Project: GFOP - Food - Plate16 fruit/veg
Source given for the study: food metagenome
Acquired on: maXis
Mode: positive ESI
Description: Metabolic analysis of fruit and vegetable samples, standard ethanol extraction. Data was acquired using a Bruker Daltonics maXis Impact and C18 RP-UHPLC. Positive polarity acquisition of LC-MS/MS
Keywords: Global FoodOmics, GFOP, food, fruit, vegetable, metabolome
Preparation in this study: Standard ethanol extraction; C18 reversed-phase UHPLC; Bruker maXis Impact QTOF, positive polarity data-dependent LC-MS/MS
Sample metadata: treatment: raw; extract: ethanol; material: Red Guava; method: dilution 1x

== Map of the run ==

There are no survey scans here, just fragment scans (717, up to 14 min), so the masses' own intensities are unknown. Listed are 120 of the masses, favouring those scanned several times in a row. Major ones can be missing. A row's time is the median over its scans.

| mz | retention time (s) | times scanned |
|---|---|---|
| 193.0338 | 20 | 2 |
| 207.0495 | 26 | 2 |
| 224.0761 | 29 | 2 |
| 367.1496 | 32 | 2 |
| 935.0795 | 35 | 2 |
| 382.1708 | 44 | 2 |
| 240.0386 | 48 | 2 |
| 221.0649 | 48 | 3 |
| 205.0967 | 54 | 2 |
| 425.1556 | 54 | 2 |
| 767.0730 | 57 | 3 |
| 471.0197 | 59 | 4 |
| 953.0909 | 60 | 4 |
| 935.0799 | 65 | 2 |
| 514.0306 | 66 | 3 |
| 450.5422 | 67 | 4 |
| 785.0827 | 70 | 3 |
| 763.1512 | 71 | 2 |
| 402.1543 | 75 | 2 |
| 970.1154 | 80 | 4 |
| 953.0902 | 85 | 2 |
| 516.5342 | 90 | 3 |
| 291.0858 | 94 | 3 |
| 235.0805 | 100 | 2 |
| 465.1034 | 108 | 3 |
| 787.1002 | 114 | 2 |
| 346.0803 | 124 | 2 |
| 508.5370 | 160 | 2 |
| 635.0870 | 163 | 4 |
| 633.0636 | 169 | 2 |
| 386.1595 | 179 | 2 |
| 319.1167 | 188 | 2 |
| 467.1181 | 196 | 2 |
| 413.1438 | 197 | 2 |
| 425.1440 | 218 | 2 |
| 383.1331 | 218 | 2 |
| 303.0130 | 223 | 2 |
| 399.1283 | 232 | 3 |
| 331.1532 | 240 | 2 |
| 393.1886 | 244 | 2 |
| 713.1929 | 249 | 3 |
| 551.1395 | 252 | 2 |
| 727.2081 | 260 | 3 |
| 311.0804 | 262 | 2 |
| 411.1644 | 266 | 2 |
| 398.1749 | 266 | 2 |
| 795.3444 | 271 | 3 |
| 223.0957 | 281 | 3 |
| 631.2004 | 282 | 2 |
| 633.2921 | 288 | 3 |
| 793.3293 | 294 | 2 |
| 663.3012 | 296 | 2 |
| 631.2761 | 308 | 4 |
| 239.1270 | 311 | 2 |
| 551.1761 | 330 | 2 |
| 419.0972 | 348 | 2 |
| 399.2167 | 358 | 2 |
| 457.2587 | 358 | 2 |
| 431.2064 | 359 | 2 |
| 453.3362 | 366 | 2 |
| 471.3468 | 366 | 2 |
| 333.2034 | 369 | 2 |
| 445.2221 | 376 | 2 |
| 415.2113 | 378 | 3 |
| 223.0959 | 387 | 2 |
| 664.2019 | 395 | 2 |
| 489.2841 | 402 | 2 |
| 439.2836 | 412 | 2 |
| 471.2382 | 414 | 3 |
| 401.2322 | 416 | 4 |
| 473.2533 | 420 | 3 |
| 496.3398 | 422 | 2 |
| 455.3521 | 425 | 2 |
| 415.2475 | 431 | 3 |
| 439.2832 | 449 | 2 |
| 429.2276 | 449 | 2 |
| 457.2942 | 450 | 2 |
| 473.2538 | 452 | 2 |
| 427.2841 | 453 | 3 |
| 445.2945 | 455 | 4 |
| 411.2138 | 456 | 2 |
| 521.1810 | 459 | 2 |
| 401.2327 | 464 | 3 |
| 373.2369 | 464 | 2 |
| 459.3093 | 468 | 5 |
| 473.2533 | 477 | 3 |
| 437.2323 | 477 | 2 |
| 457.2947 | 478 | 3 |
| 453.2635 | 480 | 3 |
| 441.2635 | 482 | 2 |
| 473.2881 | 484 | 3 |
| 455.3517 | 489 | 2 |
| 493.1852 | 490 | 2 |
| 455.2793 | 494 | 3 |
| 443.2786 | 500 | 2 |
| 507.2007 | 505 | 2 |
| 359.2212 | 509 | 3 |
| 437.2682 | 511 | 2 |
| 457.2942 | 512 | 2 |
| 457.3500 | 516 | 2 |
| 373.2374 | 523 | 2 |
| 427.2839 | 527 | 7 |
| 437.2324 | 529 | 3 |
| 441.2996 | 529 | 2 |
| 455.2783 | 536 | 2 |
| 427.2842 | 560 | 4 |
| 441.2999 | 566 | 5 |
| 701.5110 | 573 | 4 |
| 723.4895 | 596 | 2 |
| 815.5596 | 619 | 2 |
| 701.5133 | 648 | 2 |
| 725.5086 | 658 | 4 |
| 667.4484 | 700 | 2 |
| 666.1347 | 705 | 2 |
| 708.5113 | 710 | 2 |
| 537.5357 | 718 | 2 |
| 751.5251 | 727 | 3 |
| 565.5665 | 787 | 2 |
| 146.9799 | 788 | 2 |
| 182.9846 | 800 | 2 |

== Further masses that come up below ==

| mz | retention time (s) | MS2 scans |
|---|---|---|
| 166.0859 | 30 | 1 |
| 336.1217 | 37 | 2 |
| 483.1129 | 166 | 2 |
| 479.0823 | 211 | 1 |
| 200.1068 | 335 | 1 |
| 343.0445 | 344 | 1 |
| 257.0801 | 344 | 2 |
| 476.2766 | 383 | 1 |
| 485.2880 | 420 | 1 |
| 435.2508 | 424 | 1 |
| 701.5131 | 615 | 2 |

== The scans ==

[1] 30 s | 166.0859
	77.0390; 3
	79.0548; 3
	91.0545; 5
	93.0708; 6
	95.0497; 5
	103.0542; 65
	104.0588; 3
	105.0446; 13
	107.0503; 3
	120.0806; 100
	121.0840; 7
Neutral formula C9H11NO2 ([M+H]+); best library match Phenylalanine, SMILES c1cccc(CC(N)C(=O)O)c1. Regioisomers cannot be ruled out by MS2.
Fragment ions: 79.0548 = C6H7+ (*c1ccccc1) | 91.0545 = C7H7+ benzyl/tropylium | 95.0497 = C6H7O+ loss of C3H5NO | 103.0542 = C8H7+ loss of CH5NO2 | 120.0806 = C8H10N+ phenylalanine immonium

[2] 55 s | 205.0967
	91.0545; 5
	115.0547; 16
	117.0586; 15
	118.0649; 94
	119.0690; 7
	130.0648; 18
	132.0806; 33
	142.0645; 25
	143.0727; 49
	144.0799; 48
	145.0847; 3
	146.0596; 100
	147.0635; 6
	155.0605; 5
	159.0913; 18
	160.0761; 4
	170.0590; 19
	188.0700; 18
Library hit: Tryptophan; C11H12N2O2; [M+H]+; NC(Cc1c[nH]c2ccccc12)C(=O)O.
Fragment ions: 91.0545 = C7H7+ | 115.0547 = C9H7+ loss of C2H6N2O2 | 118.0649 = C8H8N+ (*c1c[nH]c2ccccc12) | 130.0648 = C9H8N+ indolylmethyl (quinolinium) | 132.0806 = C9H10N+ (*Cc1c[nH]c2ccccc12) | 142.0645 = C10H8N+ loss of CH5NO2 | 143.0727 = C10H9N+• | 144.0799 = C10H10N+ loss of CH3NO2 | 146.0596 = C9H8NO+ loss of C2H5NO | 159.0913 = C10H11N2+ tryptophan immonium | 170.0590 = C11H8NO+ loss of H2O + NH3 | 188.0700 = C11H10NO2+ loss of NH3

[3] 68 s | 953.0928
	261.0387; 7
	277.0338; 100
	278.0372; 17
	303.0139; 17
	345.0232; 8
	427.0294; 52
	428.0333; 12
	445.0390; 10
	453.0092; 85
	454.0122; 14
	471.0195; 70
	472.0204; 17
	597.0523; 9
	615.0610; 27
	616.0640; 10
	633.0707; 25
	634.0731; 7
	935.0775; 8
[M+H]+ of C41H28O27; a weak lead is O=C(O)c1cc(O)c(O)c(O)c1Oc1cc2c(c(O)c1O)-c1c(cc(O)c(O)c1O)C(=O)OCC1OC(O)C3OC(=O)c4cc(O)c(O)c(O)c4-c4c(cc(O)c(O)c4O)C(=O)OC3C1OC2=O or something close to it.
Fragment ions: 261.0387 = C13H9O6+ | 277.0338 = C13H9O7+ | 345.0232 = C16H9O9+ | 427.0294 = C20H11O11+ | 445.0390 = C20H13O12+ | 471.0195 = C21H11O13+ | 597.0523 = C27H17O16+ | 615.0610 = C27H19O17+ | 633.0707 = C27H21O18+ | 935.0775 = C41H27O26+ loss of H2O

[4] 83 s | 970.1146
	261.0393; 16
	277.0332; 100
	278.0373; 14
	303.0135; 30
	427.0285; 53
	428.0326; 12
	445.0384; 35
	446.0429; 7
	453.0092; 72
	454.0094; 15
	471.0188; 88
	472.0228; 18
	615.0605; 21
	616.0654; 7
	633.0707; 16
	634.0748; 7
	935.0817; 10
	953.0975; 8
[M+NH4]+ of C41H28O27; a weak lead is O=C(O)c1cc(O)c(O)c(O)c1Oc1c(O)cc2c(c1O)-c1c(cc(O)c(O)c1O)C(=O)OC1C(COC2=O)OC(O)C2OC(=O)c3cc(O)c(O)c(O)c3-c3c(cc(O)c(O)c3O)C(=O)OC21 or something close to it. Class: Tannins.
Fragment ions: 261.0393 = C13H9O6+ | 277.0332 = C13H9O7+ | 427.0285 = C20H11O11+ | 445.0384 = C20H13O12+ | 454.0094 = C13H12NO17+ | 471.0188 = C21H11O13+ | 615.0605 = C27H19O17+ | 633.0707 = C27H21O18+

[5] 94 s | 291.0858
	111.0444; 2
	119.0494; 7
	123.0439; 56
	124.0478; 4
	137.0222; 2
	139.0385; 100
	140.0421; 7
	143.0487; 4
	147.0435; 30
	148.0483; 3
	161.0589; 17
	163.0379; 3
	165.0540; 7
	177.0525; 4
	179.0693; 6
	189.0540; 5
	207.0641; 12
epicatechin, C15H14O6, [M+H]+, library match (level 2). SMILES c1(O)ccc(C2Oc3cc(O)cc(O)c3CC2O)cc1O Ambiguous: 3`,4,4`,5,7-Pentahydroxyflavan (Oc1cc(O)c2c(c1)OC(c1ccc(O)c(O)c1)CC2O) fits too.
Fragment ions: 111.0444 = C6H7O2+ | 119.0494 = C8H7O+ | 123.0439 = C7H7O2+ | 137.0222 = C7H5O3+ | 139.0385 = C7H7O3+ | 143.0487 = C10H7O+ | 147.0435 = C9H7O2+ | 161.0589 = C10H9O2+ | 163.0379 = C9H7O3+ | 165.0540 = C9H9O3+ | 179.0693 = C10H11O3+ | 189.0540 = C11H9O3+ | 207.0641 = C11H11O4+ loss of C4H4O2

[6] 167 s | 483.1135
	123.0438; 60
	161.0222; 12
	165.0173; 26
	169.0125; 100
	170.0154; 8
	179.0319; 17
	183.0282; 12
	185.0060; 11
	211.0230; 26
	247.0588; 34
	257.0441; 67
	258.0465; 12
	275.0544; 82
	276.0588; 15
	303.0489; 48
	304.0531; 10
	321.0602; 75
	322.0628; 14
[M+H]+ of C21H22O13; a weak lead is O=C1c2c(cc(O)c(OC3OC(CO)C(O)C(O)C3O)c2O)OC(c2ccc(O)c(O)c2)C1O or something close to it. Class: Flavonoids.
Fragment ions: 123.0438 = C7H7O2+ | 161.0222 = C9H5O3+ | 165.0173 = C8H5O4+ | 169.0125 = C7H5O5+ | 183.0282 = C8H7O5+ | 211.0230 = C9H7O6+ | 247.0588 = C13H11O5+ | 257.0441 = C14H9O5+ | 275.0544 = C14H11O6+ | 303.0489 = C15H11O7+ | 321.0602 = C15H13O8+

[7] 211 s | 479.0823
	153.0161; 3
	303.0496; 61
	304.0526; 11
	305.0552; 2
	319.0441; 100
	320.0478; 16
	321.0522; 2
[M+H]+ of C21H18O13; a weak lead is Quercetin-3-O-glucuronide, O=C(O)C1OC(Oc2c(-c3ccc(O)c(O)c3)oc3cc(O)cc(O)c3c2=O)C(O)C(O)C1O or something close to it. Class: Flavonoids.
Fragment ions: 303.0496 = C15H11O7+ | 319.0441 = C15H11O8+

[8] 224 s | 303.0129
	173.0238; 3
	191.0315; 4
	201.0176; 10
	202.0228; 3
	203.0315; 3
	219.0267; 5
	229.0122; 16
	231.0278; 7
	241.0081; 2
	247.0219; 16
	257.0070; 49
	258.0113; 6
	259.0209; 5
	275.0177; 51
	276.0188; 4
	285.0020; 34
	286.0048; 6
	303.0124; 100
C14H6O8, seen as [M+H]+. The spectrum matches Ellagic acid, O=c1oc2c(O)c(O)cc3c(=O)oc4c(O)c(O)cc1c4c23 (MSI level 2).
Fragment ions: 231.0278 = C12H7O5+ loss of C2O3 | 275.0177 = C13H7O7+ loss of CO | 303.0124 = precursor

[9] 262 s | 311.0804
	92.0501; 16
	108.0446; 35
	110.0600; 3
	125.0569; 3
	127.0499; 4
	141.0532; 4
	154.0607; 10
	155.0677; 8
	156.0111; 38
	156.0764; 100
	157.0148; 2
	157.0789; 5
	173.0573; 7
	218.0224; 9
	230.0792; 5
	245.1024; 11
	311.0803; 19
[M+H]+ of C12H14N4O4S, probably Sulfadimethoxine, COc1cc(NS(=O)(=O)c2ccc(N)cc2)nc(OC)n1.
Ranked candidates for C12H14N4O4S [M+H]+: Sulfadimethoxine, COc1cc(NS(=O)(=O)c2ccc(N)cc2)nc(OC)n1 0.79 | sulphamoprine, COc1cc(OC)nc(NS(=O)(=O)c2ccc(N)cc2)n1 0.09 | Sulfadoxine, COc1ncnc(NS(=O)(=O)c2ccc(N)cc2)c1OC 0.05 | not listed 0.07
Fragment ions: 92.0501 = C6H6N+ (*c1ccc(N)cc1) | 108.0446 = C6H6NO+ | 154.0607 = C6H8N3O2+ (*Nc1cc(OC)nc(OC)n1) | 156.0111 = C6H6NO2S+ (*S(=O)(=O)c1ccc(N)cc1) | 156.0764 = C6H10N3O2+ (*Nc1cc(OC)nc(OC)n1) | 218.0224 = C6H8N3O4S+ (*S(=O)(=O)Nc1cc(OC)nc(OC)n1) | 245.1024 = C12H13N4O2+ loss of H2O2S | 311.0803 = precursor

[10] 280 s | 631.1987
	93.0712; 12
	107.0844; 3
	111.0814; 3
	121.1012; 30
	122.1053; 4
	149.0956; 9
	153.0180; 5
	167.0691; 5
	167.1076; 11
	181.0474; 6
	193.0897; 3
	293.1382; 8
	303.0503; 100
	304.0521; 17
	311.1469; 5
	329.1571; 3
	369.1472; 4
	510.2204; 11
[M+H]+ of C31H34O14; a weak lead is Cypellogin A, CC(C)(O)C1CC=C(C(=O)OCC2OC(Oc3c(-c4ccc(O)c(O)c4)oc4cc(O)cc(O)c4c3=O)C(O)C(O)C2O)CC1 or something close to it. Class: Flavonoids.
Fragment ions: 121.1012 = C9H13+ | 149.0956 = C10H13O+ | 153.0180 = C7H5O4+ | 167.0691 = C9H11O3+ | 293.1382 = C16H21O5+ | 303.0503 = C15H11O7+ | 311.1469 = C16H23O6+ | 369.1472 = C25H21O3+

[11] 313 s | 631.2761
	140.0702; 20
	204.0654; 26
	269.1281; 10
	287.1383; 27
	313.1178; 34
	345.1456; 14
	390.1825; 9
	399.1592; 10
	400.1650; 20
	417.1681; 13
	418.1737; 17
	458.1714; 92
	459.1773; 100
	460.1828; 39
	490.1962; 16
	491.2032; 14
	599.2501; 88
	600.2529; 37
[M+H]+ of C34H38N4O8; best candidate, uncertain: C=CC1=C(C)C(=Cc2[nH]c(C3c4[nH]c(CC5NC(=O)C(C)=C5CCO)c(C)c4C(=O)C3C(=O)OC)c(CCC(=O)O)c2C)NC1=O. Class: Tetrapyrroles and derivatives.
Ranked candidates for C34H38N4O8 [M+H]+: C=CC1=C(C)C(=Cc2[nH]c(C3c4[nH]c(CC5NC(=O)C(C)=C5CCO)c(C)c4C(=O)C3C(=O)OC)c(CCC(=O)O)c2C)NC1=O 0.67 | C=CC1=C(C)C(c2[nH]c(C3c4[nH]c(Cc5[nH]c(C=O)c(C)c5CCO)c(C)c4C(=O)C3C(=O)OC)c(CCC(=O)O)c2C)NC1=O 0.04 | not listed 0.29
Fragment ions: 140.0702 = C7H10NO2+ | 204.0654 = C11H10NO3+ | 269.1281 = C16H17N2O2+ | 287.1383 = C16H19N2O3+ | 313.1178 = C17H17N2O4+ | 345.1456 = C18H21N2O5+ | 399.1592 = C26H23O4+ | 400.1650 = C24H22N3O3+ | 417.1681 = C26H25O5+ | 418.1737 = C24H24N3O4+ | 458.1714 = C26H24N3O5+ | 490.1962 = C27H28N3O6+ | 599.2501 = C33H35N4O7+ loss of CH4O

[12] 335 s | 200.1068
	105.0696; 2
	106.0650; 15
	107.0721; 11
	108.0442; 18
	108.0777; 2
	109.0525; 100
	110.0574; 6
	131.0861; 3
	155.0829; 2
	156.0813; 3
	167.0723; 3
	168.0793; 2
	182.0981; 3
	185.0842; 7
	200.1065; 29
[M+H]+ of C13H13NO; a weak lead is 3-(4-methylanilino)phenol, Cc1ccc(Nc2cccc(O)c2)cc1 or something close to it.
Fragment ions: 106.0650 = C7H8N+ loss of C6H6O | 107.0721 = C7H9N+• | 108.0442 = C6H6NO+ loss of C7H8 | 109.0525 = C6H7NO+• | 200.1065 = precursor

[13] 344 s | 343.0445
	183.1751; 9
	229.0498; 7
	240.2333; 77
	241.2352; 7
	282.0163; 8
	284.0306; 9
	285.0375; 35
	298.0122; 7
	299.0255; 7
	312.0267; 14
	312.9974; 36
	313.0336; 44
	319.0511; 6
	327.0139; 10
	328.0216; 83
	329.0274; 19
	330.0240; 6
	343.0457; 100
[M+H]+ of C17H10O8; best candidate, uncertain: COc1cc2c(=O)oc3c4c(cc5c(=O)oc(c1OC)c2c35)OCO4.
Ranked candidates for C17H10O8 [M+H]+: COc1cc2c(=O)oc3c4c(cc5c(=O)oc(c1OC)c2c35)OCO4 0.50 | not listed 0.50
Fragment ions: 229.0498 = C13H9O4+ | 284.0306 = C15H8O6+• | 285.0375 = C15H9O6+ loss of C2H2O2 | 313.0336 = C16H9O7+ loss of CH2O | 343.0457 = precursor

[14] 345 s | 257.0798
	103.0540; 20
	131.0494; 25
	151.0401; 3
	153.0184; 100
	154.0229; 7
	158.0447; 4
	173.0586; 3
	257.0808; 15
[M+H]+, C15H12O4, O=C1CC(c2ccccc2)Oc2cc(O)cc(O)c21, Pinocembrin [level 2].
Fragment ions: 103.0540 = C8H7+ | 131.0494 = C9H7O+ | 153.0184 = C7H5O4+ | 173.0586 = C11H9O2+ loss of C4H4O2 | 257.0808 = precursor

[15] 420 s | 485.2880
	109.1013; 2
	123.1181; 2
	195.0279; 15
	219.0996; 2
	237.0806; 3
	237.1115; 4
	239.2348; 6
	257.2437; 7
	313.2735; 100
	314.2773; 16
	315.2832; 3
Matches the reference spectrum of LPG 16:0: C22H45O9P, ion [M+H]+.
Fragment ions: 109.1013 = C8H13+ | 313.2735 = C19H37O3+

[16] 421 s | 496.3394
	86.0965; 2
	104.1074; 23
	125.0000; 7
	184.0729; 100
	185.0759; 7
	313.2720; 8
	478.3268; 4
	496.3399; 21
Fragments are those of a lysophosphatidylcholine. Mass fits LPC 16:0, C24H50NO7P, as [M+H]+.
Fragment ions: 104.1074 = C5H14NO+ | 125.0000 = C2H6O4P+ | 184.0729 = C5H15NO4P+ | 313.2720 = C19H37O3+ | 478.3268 = C24H49NO6P+ loss of H2O | 496.3399 = precursor

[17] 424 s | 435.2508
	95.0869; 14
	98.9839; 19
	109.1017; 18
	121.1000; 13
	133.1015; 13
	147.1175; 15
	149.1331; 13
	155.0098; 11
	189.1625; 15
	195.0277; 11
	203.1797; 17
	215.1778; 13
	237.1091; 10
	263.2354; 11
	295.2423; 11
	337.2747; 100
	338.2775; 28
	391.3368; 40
Tentatively the lipid LPA 18:2 (C21H39O7P, [M+H]+).
Fragment ions: 98.9839 = H4O4P+ | 109.1017 = C8H13+ | 133.1015 = C10H13+ | 147.1175 = C11H15+ | 149.1331 = C11H17+ | 155.0098 = C3H8O5P+ | 189.1625 = C14H21+ | 203.1797 = C15H23+ | 263.2354 = C18H31O+ | 337.2747 = C21H37O3+ loss of H3PO4

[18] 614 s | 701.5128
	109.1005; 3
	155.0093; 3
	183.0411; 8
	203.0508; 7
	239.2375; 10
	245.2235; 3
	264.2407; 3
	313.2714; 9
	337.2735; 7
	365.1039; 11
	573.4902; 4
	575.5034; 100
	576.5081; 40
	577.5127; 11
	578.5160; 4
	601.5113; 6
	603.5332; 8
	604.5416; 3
[M+H]+ of C39H73O8P; a weak lead is 1-palmitoyl-2-linoleoyl-glycero-3-phosphoethanol, CCCCCC=CCC=CCCCCCCCC(=O)OC(COC(=O)CCCCCCCCCCCCCCC)COP(=O)(O)OCC or something close to it.
Fragment ions: 183.0411 = C5H12O5P+ | 239.2375 = C16H31O+ | 337.2735 = C21H37O3+ | 575.5034 = C37H67O4+ | 603.5332 = C39H71O4+ loss of H3PO4

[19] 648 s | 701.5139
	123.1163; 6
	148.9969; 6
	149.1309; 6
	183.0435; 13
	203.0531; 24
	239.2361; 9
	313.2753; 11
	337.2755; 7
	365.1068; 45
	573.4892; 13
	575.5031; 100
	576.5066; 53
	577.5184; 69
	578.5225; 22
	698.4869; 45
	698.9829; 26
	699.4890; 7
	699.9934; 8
[M+H]+ of C39H73O8P; a weak lead is CCCCCC=CCC=CCCCCCCCC(=O)OCC(COP(=O)(O)OCC)OC(=O)CCCCCCCCCCCCCCC or something close to it.

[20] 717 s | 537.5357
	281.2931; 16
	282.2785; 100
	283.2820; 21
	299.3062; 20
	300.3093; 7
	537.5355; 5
[M+H]+ of C34H68N2O2; a weak lead is N-[2-(hexadecanoylamino)ethyl]hexadecanamide, CCCCCCCCCCCCCCCC(=O)NCCNC(=O)CCCCCCCCCCCCCCC or something close to it.
Fragment ions: 282.2785 = C18H36NO+ | 299.3062 = C18H39N2O+ | 537.5355 = precursor

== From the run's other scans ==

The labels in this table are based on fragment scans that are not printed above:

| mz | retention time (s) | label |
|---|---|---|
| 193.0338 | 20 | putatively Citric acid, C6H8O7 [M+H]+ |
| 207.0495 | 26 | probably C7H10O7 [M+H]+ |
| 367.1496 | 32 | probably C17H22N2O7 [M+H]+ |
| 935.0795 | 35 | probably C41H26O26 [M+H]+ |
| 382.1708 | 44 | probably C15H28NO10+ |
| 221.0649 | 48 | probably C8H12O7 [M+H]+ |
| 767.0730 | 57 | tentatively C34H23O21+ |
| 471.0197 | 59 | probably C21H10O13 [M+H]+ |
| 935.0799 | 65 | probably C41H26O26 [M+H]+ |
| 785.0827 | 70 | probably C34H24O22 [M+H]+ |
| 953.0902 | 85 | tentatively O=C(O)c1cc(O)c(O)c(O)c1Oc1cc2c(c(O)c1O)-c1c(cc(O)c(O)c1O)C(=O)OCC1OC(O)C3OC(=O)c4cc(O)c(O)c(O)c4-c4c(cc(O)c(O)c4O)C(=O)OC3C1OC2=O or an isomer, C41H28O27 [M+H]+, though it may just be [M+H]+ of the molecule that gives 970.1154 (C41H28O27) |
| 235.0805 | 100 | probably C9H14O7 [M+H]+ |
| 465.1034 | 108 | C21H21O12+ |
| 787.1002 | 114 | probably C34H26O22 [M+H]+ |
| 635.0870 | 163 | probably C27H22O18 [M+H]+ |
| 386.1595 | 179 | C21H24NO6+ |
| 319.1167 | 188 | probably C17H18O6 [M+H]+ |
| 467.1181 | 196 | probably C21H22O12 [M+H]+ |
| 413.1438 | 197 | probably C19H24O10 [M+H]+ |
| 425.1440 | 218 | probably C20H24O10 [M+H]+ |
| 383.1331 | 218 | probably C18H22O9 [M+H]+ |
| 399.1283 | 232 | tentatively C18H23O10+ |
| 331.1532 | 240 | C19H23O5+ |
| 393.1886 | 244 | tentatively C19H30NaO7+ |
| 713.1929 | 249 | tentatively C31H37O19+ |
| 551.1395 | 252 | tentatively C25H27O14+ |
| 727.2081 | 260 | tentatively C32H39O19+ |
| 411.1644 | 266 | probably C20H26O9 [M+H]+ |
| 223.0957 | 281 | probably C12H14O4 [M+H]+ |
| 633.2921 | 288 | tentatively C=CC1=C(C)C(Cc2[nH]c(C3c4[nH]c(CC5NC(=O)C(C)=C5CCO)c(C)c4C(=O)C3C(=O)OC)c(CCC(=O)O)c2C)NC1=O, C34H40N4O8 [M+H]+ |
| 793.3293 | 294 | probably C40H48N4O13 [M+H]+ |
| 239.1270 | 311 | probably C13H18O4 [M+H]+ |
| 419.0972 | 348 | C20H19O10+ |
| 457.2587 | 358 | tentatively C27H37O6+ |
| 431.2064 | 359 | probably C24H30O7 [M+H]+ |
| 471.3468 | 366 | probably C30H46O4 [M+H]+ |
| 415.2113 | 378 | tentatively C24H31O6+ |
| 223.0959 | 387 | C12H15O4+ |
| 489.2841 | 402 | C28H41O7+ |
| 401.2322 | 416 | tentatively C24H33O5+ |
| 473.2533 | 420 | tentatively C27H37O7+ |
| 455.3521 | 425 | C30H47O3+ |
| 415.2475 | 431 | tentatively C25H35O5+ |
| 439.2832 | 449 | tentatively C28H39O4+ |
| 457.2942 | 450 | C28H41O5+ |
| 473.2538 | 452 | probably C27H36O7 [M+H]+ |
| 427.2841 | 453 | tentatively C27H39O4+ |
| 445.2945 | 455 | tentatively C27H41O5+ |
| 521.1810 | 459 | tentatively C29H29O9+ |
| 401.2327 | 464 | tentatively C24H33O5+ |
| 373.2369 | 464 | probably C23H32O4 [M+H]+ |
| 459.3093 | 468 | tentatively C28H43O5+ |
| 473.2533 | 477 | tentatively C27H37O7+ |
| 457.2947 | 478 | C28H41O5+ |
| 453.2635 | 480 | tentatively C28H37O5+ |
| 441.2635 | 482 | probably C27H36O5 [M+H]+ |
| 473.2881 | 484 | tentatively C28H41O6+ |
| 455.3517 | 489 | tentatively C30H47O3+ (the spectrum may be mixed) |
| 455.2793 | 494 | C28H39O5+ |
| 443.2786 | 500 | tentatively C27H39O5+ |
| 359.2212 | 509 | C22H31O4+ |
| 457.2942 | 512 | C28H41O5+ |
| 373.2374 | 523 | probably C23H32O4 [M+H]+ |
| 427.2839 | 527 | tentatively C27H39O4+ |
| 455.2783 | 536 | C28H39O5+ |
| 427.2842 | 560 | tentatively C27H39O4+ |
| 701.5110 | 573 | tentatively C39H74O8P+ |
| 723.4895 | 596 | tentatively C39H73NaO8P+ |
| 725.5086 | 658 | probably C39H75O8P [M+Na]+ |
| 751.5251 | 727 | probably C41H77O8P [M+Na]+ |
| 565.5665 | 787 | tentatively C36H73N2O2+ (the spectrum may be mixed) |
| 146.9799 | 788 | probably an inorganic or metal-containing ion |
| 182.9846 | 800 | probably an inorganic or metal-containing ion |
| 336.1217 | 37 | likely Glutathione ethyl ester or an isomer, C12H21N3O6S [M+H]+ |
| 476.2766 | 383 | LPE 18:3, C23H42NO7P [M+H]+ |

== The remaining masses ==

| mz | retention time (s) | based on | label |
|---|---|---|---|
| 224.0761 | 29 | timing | probably [M+NH4]+ of the molecule that gives 207.0495 (C7H10O7) |
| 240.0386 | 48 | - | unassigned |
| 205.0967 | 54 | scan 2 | putatively Tryptophan, C11H12N2O2 [M+H]+ |
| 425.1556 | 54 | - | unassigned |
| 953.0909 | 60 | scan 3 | tentatively O=C(O)c1cc(O)c(O)c(O)c1Oc1cc2c(c(O)c1O)-c1c(cc(O)c(O)c1O)C(=O)OCC1OC(O)C3OC(=O)c4cc(O)c(O)c(O)c4-c4c(cc(O)c(O)c4O)C(=O)OC3C1OC2=O or an isomer, C41H28O27 [M+H]+ |
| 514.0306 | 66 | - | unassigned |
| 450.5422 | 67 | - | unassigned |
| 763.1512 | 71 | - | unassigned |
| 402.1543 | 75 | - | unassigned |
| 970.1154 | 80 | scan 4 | tentatively O=C(O)c1cc(O)c(O)c(O)c1Oc1c(O)cc2c(c1O)-c1c(cc(O)c(O)c1O)C(=O)OC1C(COC2=O)OC(O)C2OC(=O)c3cc(O)c(O)c(O)c3-c3c(cc(O)c(O)c3O)C(=O)OC21 or an isomer, C41H28O27 [M+NH4]+ |
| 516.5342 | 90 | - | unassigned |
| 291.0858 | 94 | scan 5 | putatively epicatechin or an isomer, C15H14O6 [M+H]+ |
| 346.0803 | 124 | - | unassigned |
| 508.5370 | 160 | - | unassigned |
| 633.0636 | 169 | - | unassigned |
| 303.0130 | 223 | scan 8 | putatively Ellagic acid, C14H6O8 [M+H]+ |
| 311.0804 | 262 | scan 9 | likely Sulfadimethoxine, C12H14N4O4S [M+H]+, often an added standard |
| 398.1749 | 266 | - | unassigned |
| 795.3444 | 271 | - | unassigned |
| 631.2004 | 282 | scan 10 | tentatively Cypellogin A or an isomer, C31H34O14 [M+H]+ |
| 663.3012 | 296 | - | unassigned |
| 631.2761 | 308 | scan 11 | tentatively C=CC1=C(C)C(=Cc2[nH]c(C3c4[nH]c(CC5NC(=O)C(C)=C5CCO)c(C)c4C(=O)C3C(=O)OC)c(CCC(=O)O)c2C)NC1=O, C34H38N4O8 [M+H]+ |
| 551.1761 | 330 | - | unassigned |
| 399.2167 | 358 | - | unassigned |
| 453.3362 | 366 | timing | probably [M+H-H2O]+ of the molecule that gives 471.3468 (C30H46O4) |
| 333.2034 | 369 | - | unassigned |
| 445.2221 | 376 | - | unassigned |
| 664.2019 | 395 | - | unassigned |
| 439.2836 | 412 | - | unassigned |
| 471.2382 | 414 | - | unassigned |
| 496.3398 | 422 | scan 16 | LPC 16:0, C24H50NO7P [M+H]+ |
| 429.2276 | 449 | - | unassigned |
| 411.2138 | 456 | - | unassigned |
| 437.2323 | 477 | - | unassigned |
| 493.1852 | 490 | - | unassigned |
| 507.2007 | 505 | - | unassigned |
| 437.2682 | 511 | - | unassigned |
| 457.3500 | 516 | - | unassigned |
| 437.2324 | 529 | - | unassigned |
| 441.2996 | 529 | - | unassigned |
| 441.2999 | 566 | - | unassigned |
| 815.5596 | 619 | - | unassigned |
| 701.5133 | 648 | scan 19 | tentatively CCCCCC=CCC=CCCCCCCCC(=O)OCC(COP(=O)(O)OCC)OC(=O)CCCCCCCCCCCCCCC or an isomer, C39H73O8P [M+H]+ |
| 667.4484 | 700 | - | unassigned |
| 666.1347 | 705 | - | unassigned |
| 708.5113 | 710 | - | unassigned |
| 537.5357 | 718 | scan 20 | tentatively N-[2-(hexadecanoylamino)ethyl]hexadecanamide or an isomer, C34H68N2O2 [M+H]+, usually a lab contaminant |
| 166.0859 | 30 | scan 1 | putatively Phenylalanine, C9H11NO2 [M+H]+ |
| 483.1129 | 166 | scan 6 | tentatively O=C1c2c(cc(O)c(OC3OC(CO)C(O)C(O)C3O)c2O)OC(c2ccc(O)c(O)c2)C1O or an isomer, C21H22O13 [M+H]+ |
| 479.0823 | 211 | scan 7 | tentatively Quercetin-3-O-glucuronide or an isomer, C21H18O13 [M+H]+ |
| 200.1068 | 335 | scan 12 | tentatively 3-(4-methylanilino)phenol or an isomer, C13H13NO [M+H]+ |
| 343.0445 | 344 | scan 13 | tentatively COc1cc2c(=O)oc3c4c(cc5c(=O)oc(c1OC)c2c35)OCO4, C17H10O8 [M+H]+ |
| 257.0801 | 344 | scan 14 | putatively Pinocembrin, C15H12O4 [M+H]+ |
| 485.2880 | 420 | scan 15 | putatively LPG 16:0, C22H45O9P [M+H]+ |
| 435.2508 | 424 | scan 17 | tentatively LPA 18:2, C21H39O7P [M+H]+ |
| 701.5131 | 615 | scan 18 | tentatively 1-palmitoyl-2-linoleoyl-glycero-3-phosphoethanol or an isomer, C39H73O8P [M+H]+ |

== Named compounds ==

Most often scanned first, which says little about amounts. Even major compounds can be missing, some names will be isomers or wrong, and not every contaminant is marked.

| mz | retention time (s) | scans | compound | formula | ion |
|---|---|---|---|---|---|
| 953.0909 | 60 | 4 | tentatively O=C(O)c1cc(O)c(O)c(O)c1Oc1cc2c(c(O)c1O)-c1c(cc(O)c(O)c1O)C(=O)OCC1OC(O)C3OC(=O)c4cc(O)c(O)c(O)c4-c4c(cc(O)c(O)c4O)C(=O)OC3C1OC2=O or an isomer | C41H28O27 | [M+H]+ |
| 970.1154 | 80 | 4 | tentatively O=C(O)c1cc(O)c(O)c(O)c1Oc1c(O)cc2c(c1O)-c1c(cc(O)c(O)c1O)C(=O)OC1C(COC2=O)OC(O)C2OC(=O)c3cc(O)c(O)c(O)c3-c3c(cc(O)c(O)c3O)C(=O)OC21 or an isomer | C41H28O27 | [M+NH4]+ |
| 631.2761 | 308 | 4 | tentatively C=CC1=C(C)C(=Cc2[nH]c(C3c4[nH]c(CC5NC(=O)C(C)=C5CCO)c(C)c4C(=O)C3C(=O)OC)c(CCC(=O)O)c2C)NC1=O | C34H38N4O8 | [M+H]+ |
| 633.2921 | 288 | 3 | tentatively C=CC1=C(C)C(Cc2[nH]c(C3c4[nH]c(CC5NC(=O)C(C)=C5CCO)c(C)c4C(=O)C3C(=O)OC)c(CCC(=O)O)c2C)NC1=O | C34H40N4O8 | [M+H]+ |
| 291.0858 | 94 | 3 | putatively epicatechin or an isomer | C15H14O6 | [M+H]+ |
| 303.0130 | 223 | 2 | putatively Ellagic acid | C14H6O8 | [M+H]+ |
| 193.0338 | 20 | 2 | putatively Citric acid | C6H8O7 | [M+H]+ |
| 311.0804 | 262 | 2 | likely Sulfadimethoxine, often an added standard | C12H14N4O4S | [M+H]+ |
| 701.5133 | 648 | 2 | tentatively CCCCCC=CCC=CCCCCCCCC(=O)OCC(COP(=O)(O)OCC)OC(=O)CCCCCCCCCCCCCCC or an isomer | C39H73O8P | [M+H]+ |
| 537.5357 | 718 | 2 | tentatively N-[2-(hexadecanoylamino)ethyl]hexadecanamide or an isomer, usually a lab contaminant | C34H68N2O2 | [M+H]+ |
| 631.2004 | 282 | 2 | tentatively Cypellogin A or an isomer | C31H34O14 | [M+H]+ |
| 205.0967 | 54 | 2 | putatively Tryptophan | C11H12N2O2 | [M+H]+ |
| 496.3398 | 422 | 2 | LPC 16:0 | C24H50NO7P | [M+H]+ |
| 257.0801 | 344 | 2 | putatively Pinocembrin | C15H12O4 | [M+H]+ |
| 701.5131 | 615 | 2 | tentatively 1-palmitoyl-2-linoleoyl-glycero-3-phosphoethanol or an isomer | C39H73O8P | [M+H]+ |
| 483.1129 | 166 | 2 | tentatively O=C1c2c(cc(O)c(OC3OC(CO)C(O)C(O)C3O)c2O)OC(c2ccc(O)c(O)c2)C1O or an isomer | C21H22O13 | [M+H]+ |
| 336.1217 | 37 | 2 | likely Glutathione ethyl ester or an isomer | C12H21N3O6S | [M+H]+ |
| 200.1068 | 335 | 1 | tentatively 3-(4-methylanilino)phenol or an isomer | C13H13NO | [M+H]+ |
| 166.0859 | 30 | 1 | putatively Phenylalanine | C9H11NO2 | [M+H]+ |
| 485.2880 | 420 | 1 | putatively LPG 16:0 | C22H45O9P | [M+H]+ |
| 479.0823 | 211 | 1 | tentatively Quercetin-3-O-glucuronide or an isomer | C21H18O13 | [M+H]+ |
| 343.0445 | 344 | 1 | tentatively COc1cc2c(=O)oc3c4c(cc5c(=O)oc(c1OC)c2c35)OCO4 | C17H10O8 | [M+H]+ |
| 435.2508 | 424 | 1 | tentatively LPA 18:2 | C21H39O7P | [M+H]+ |
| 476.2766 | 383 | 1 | LPE 18:3 | C23H42NO7P | [M+H]+ |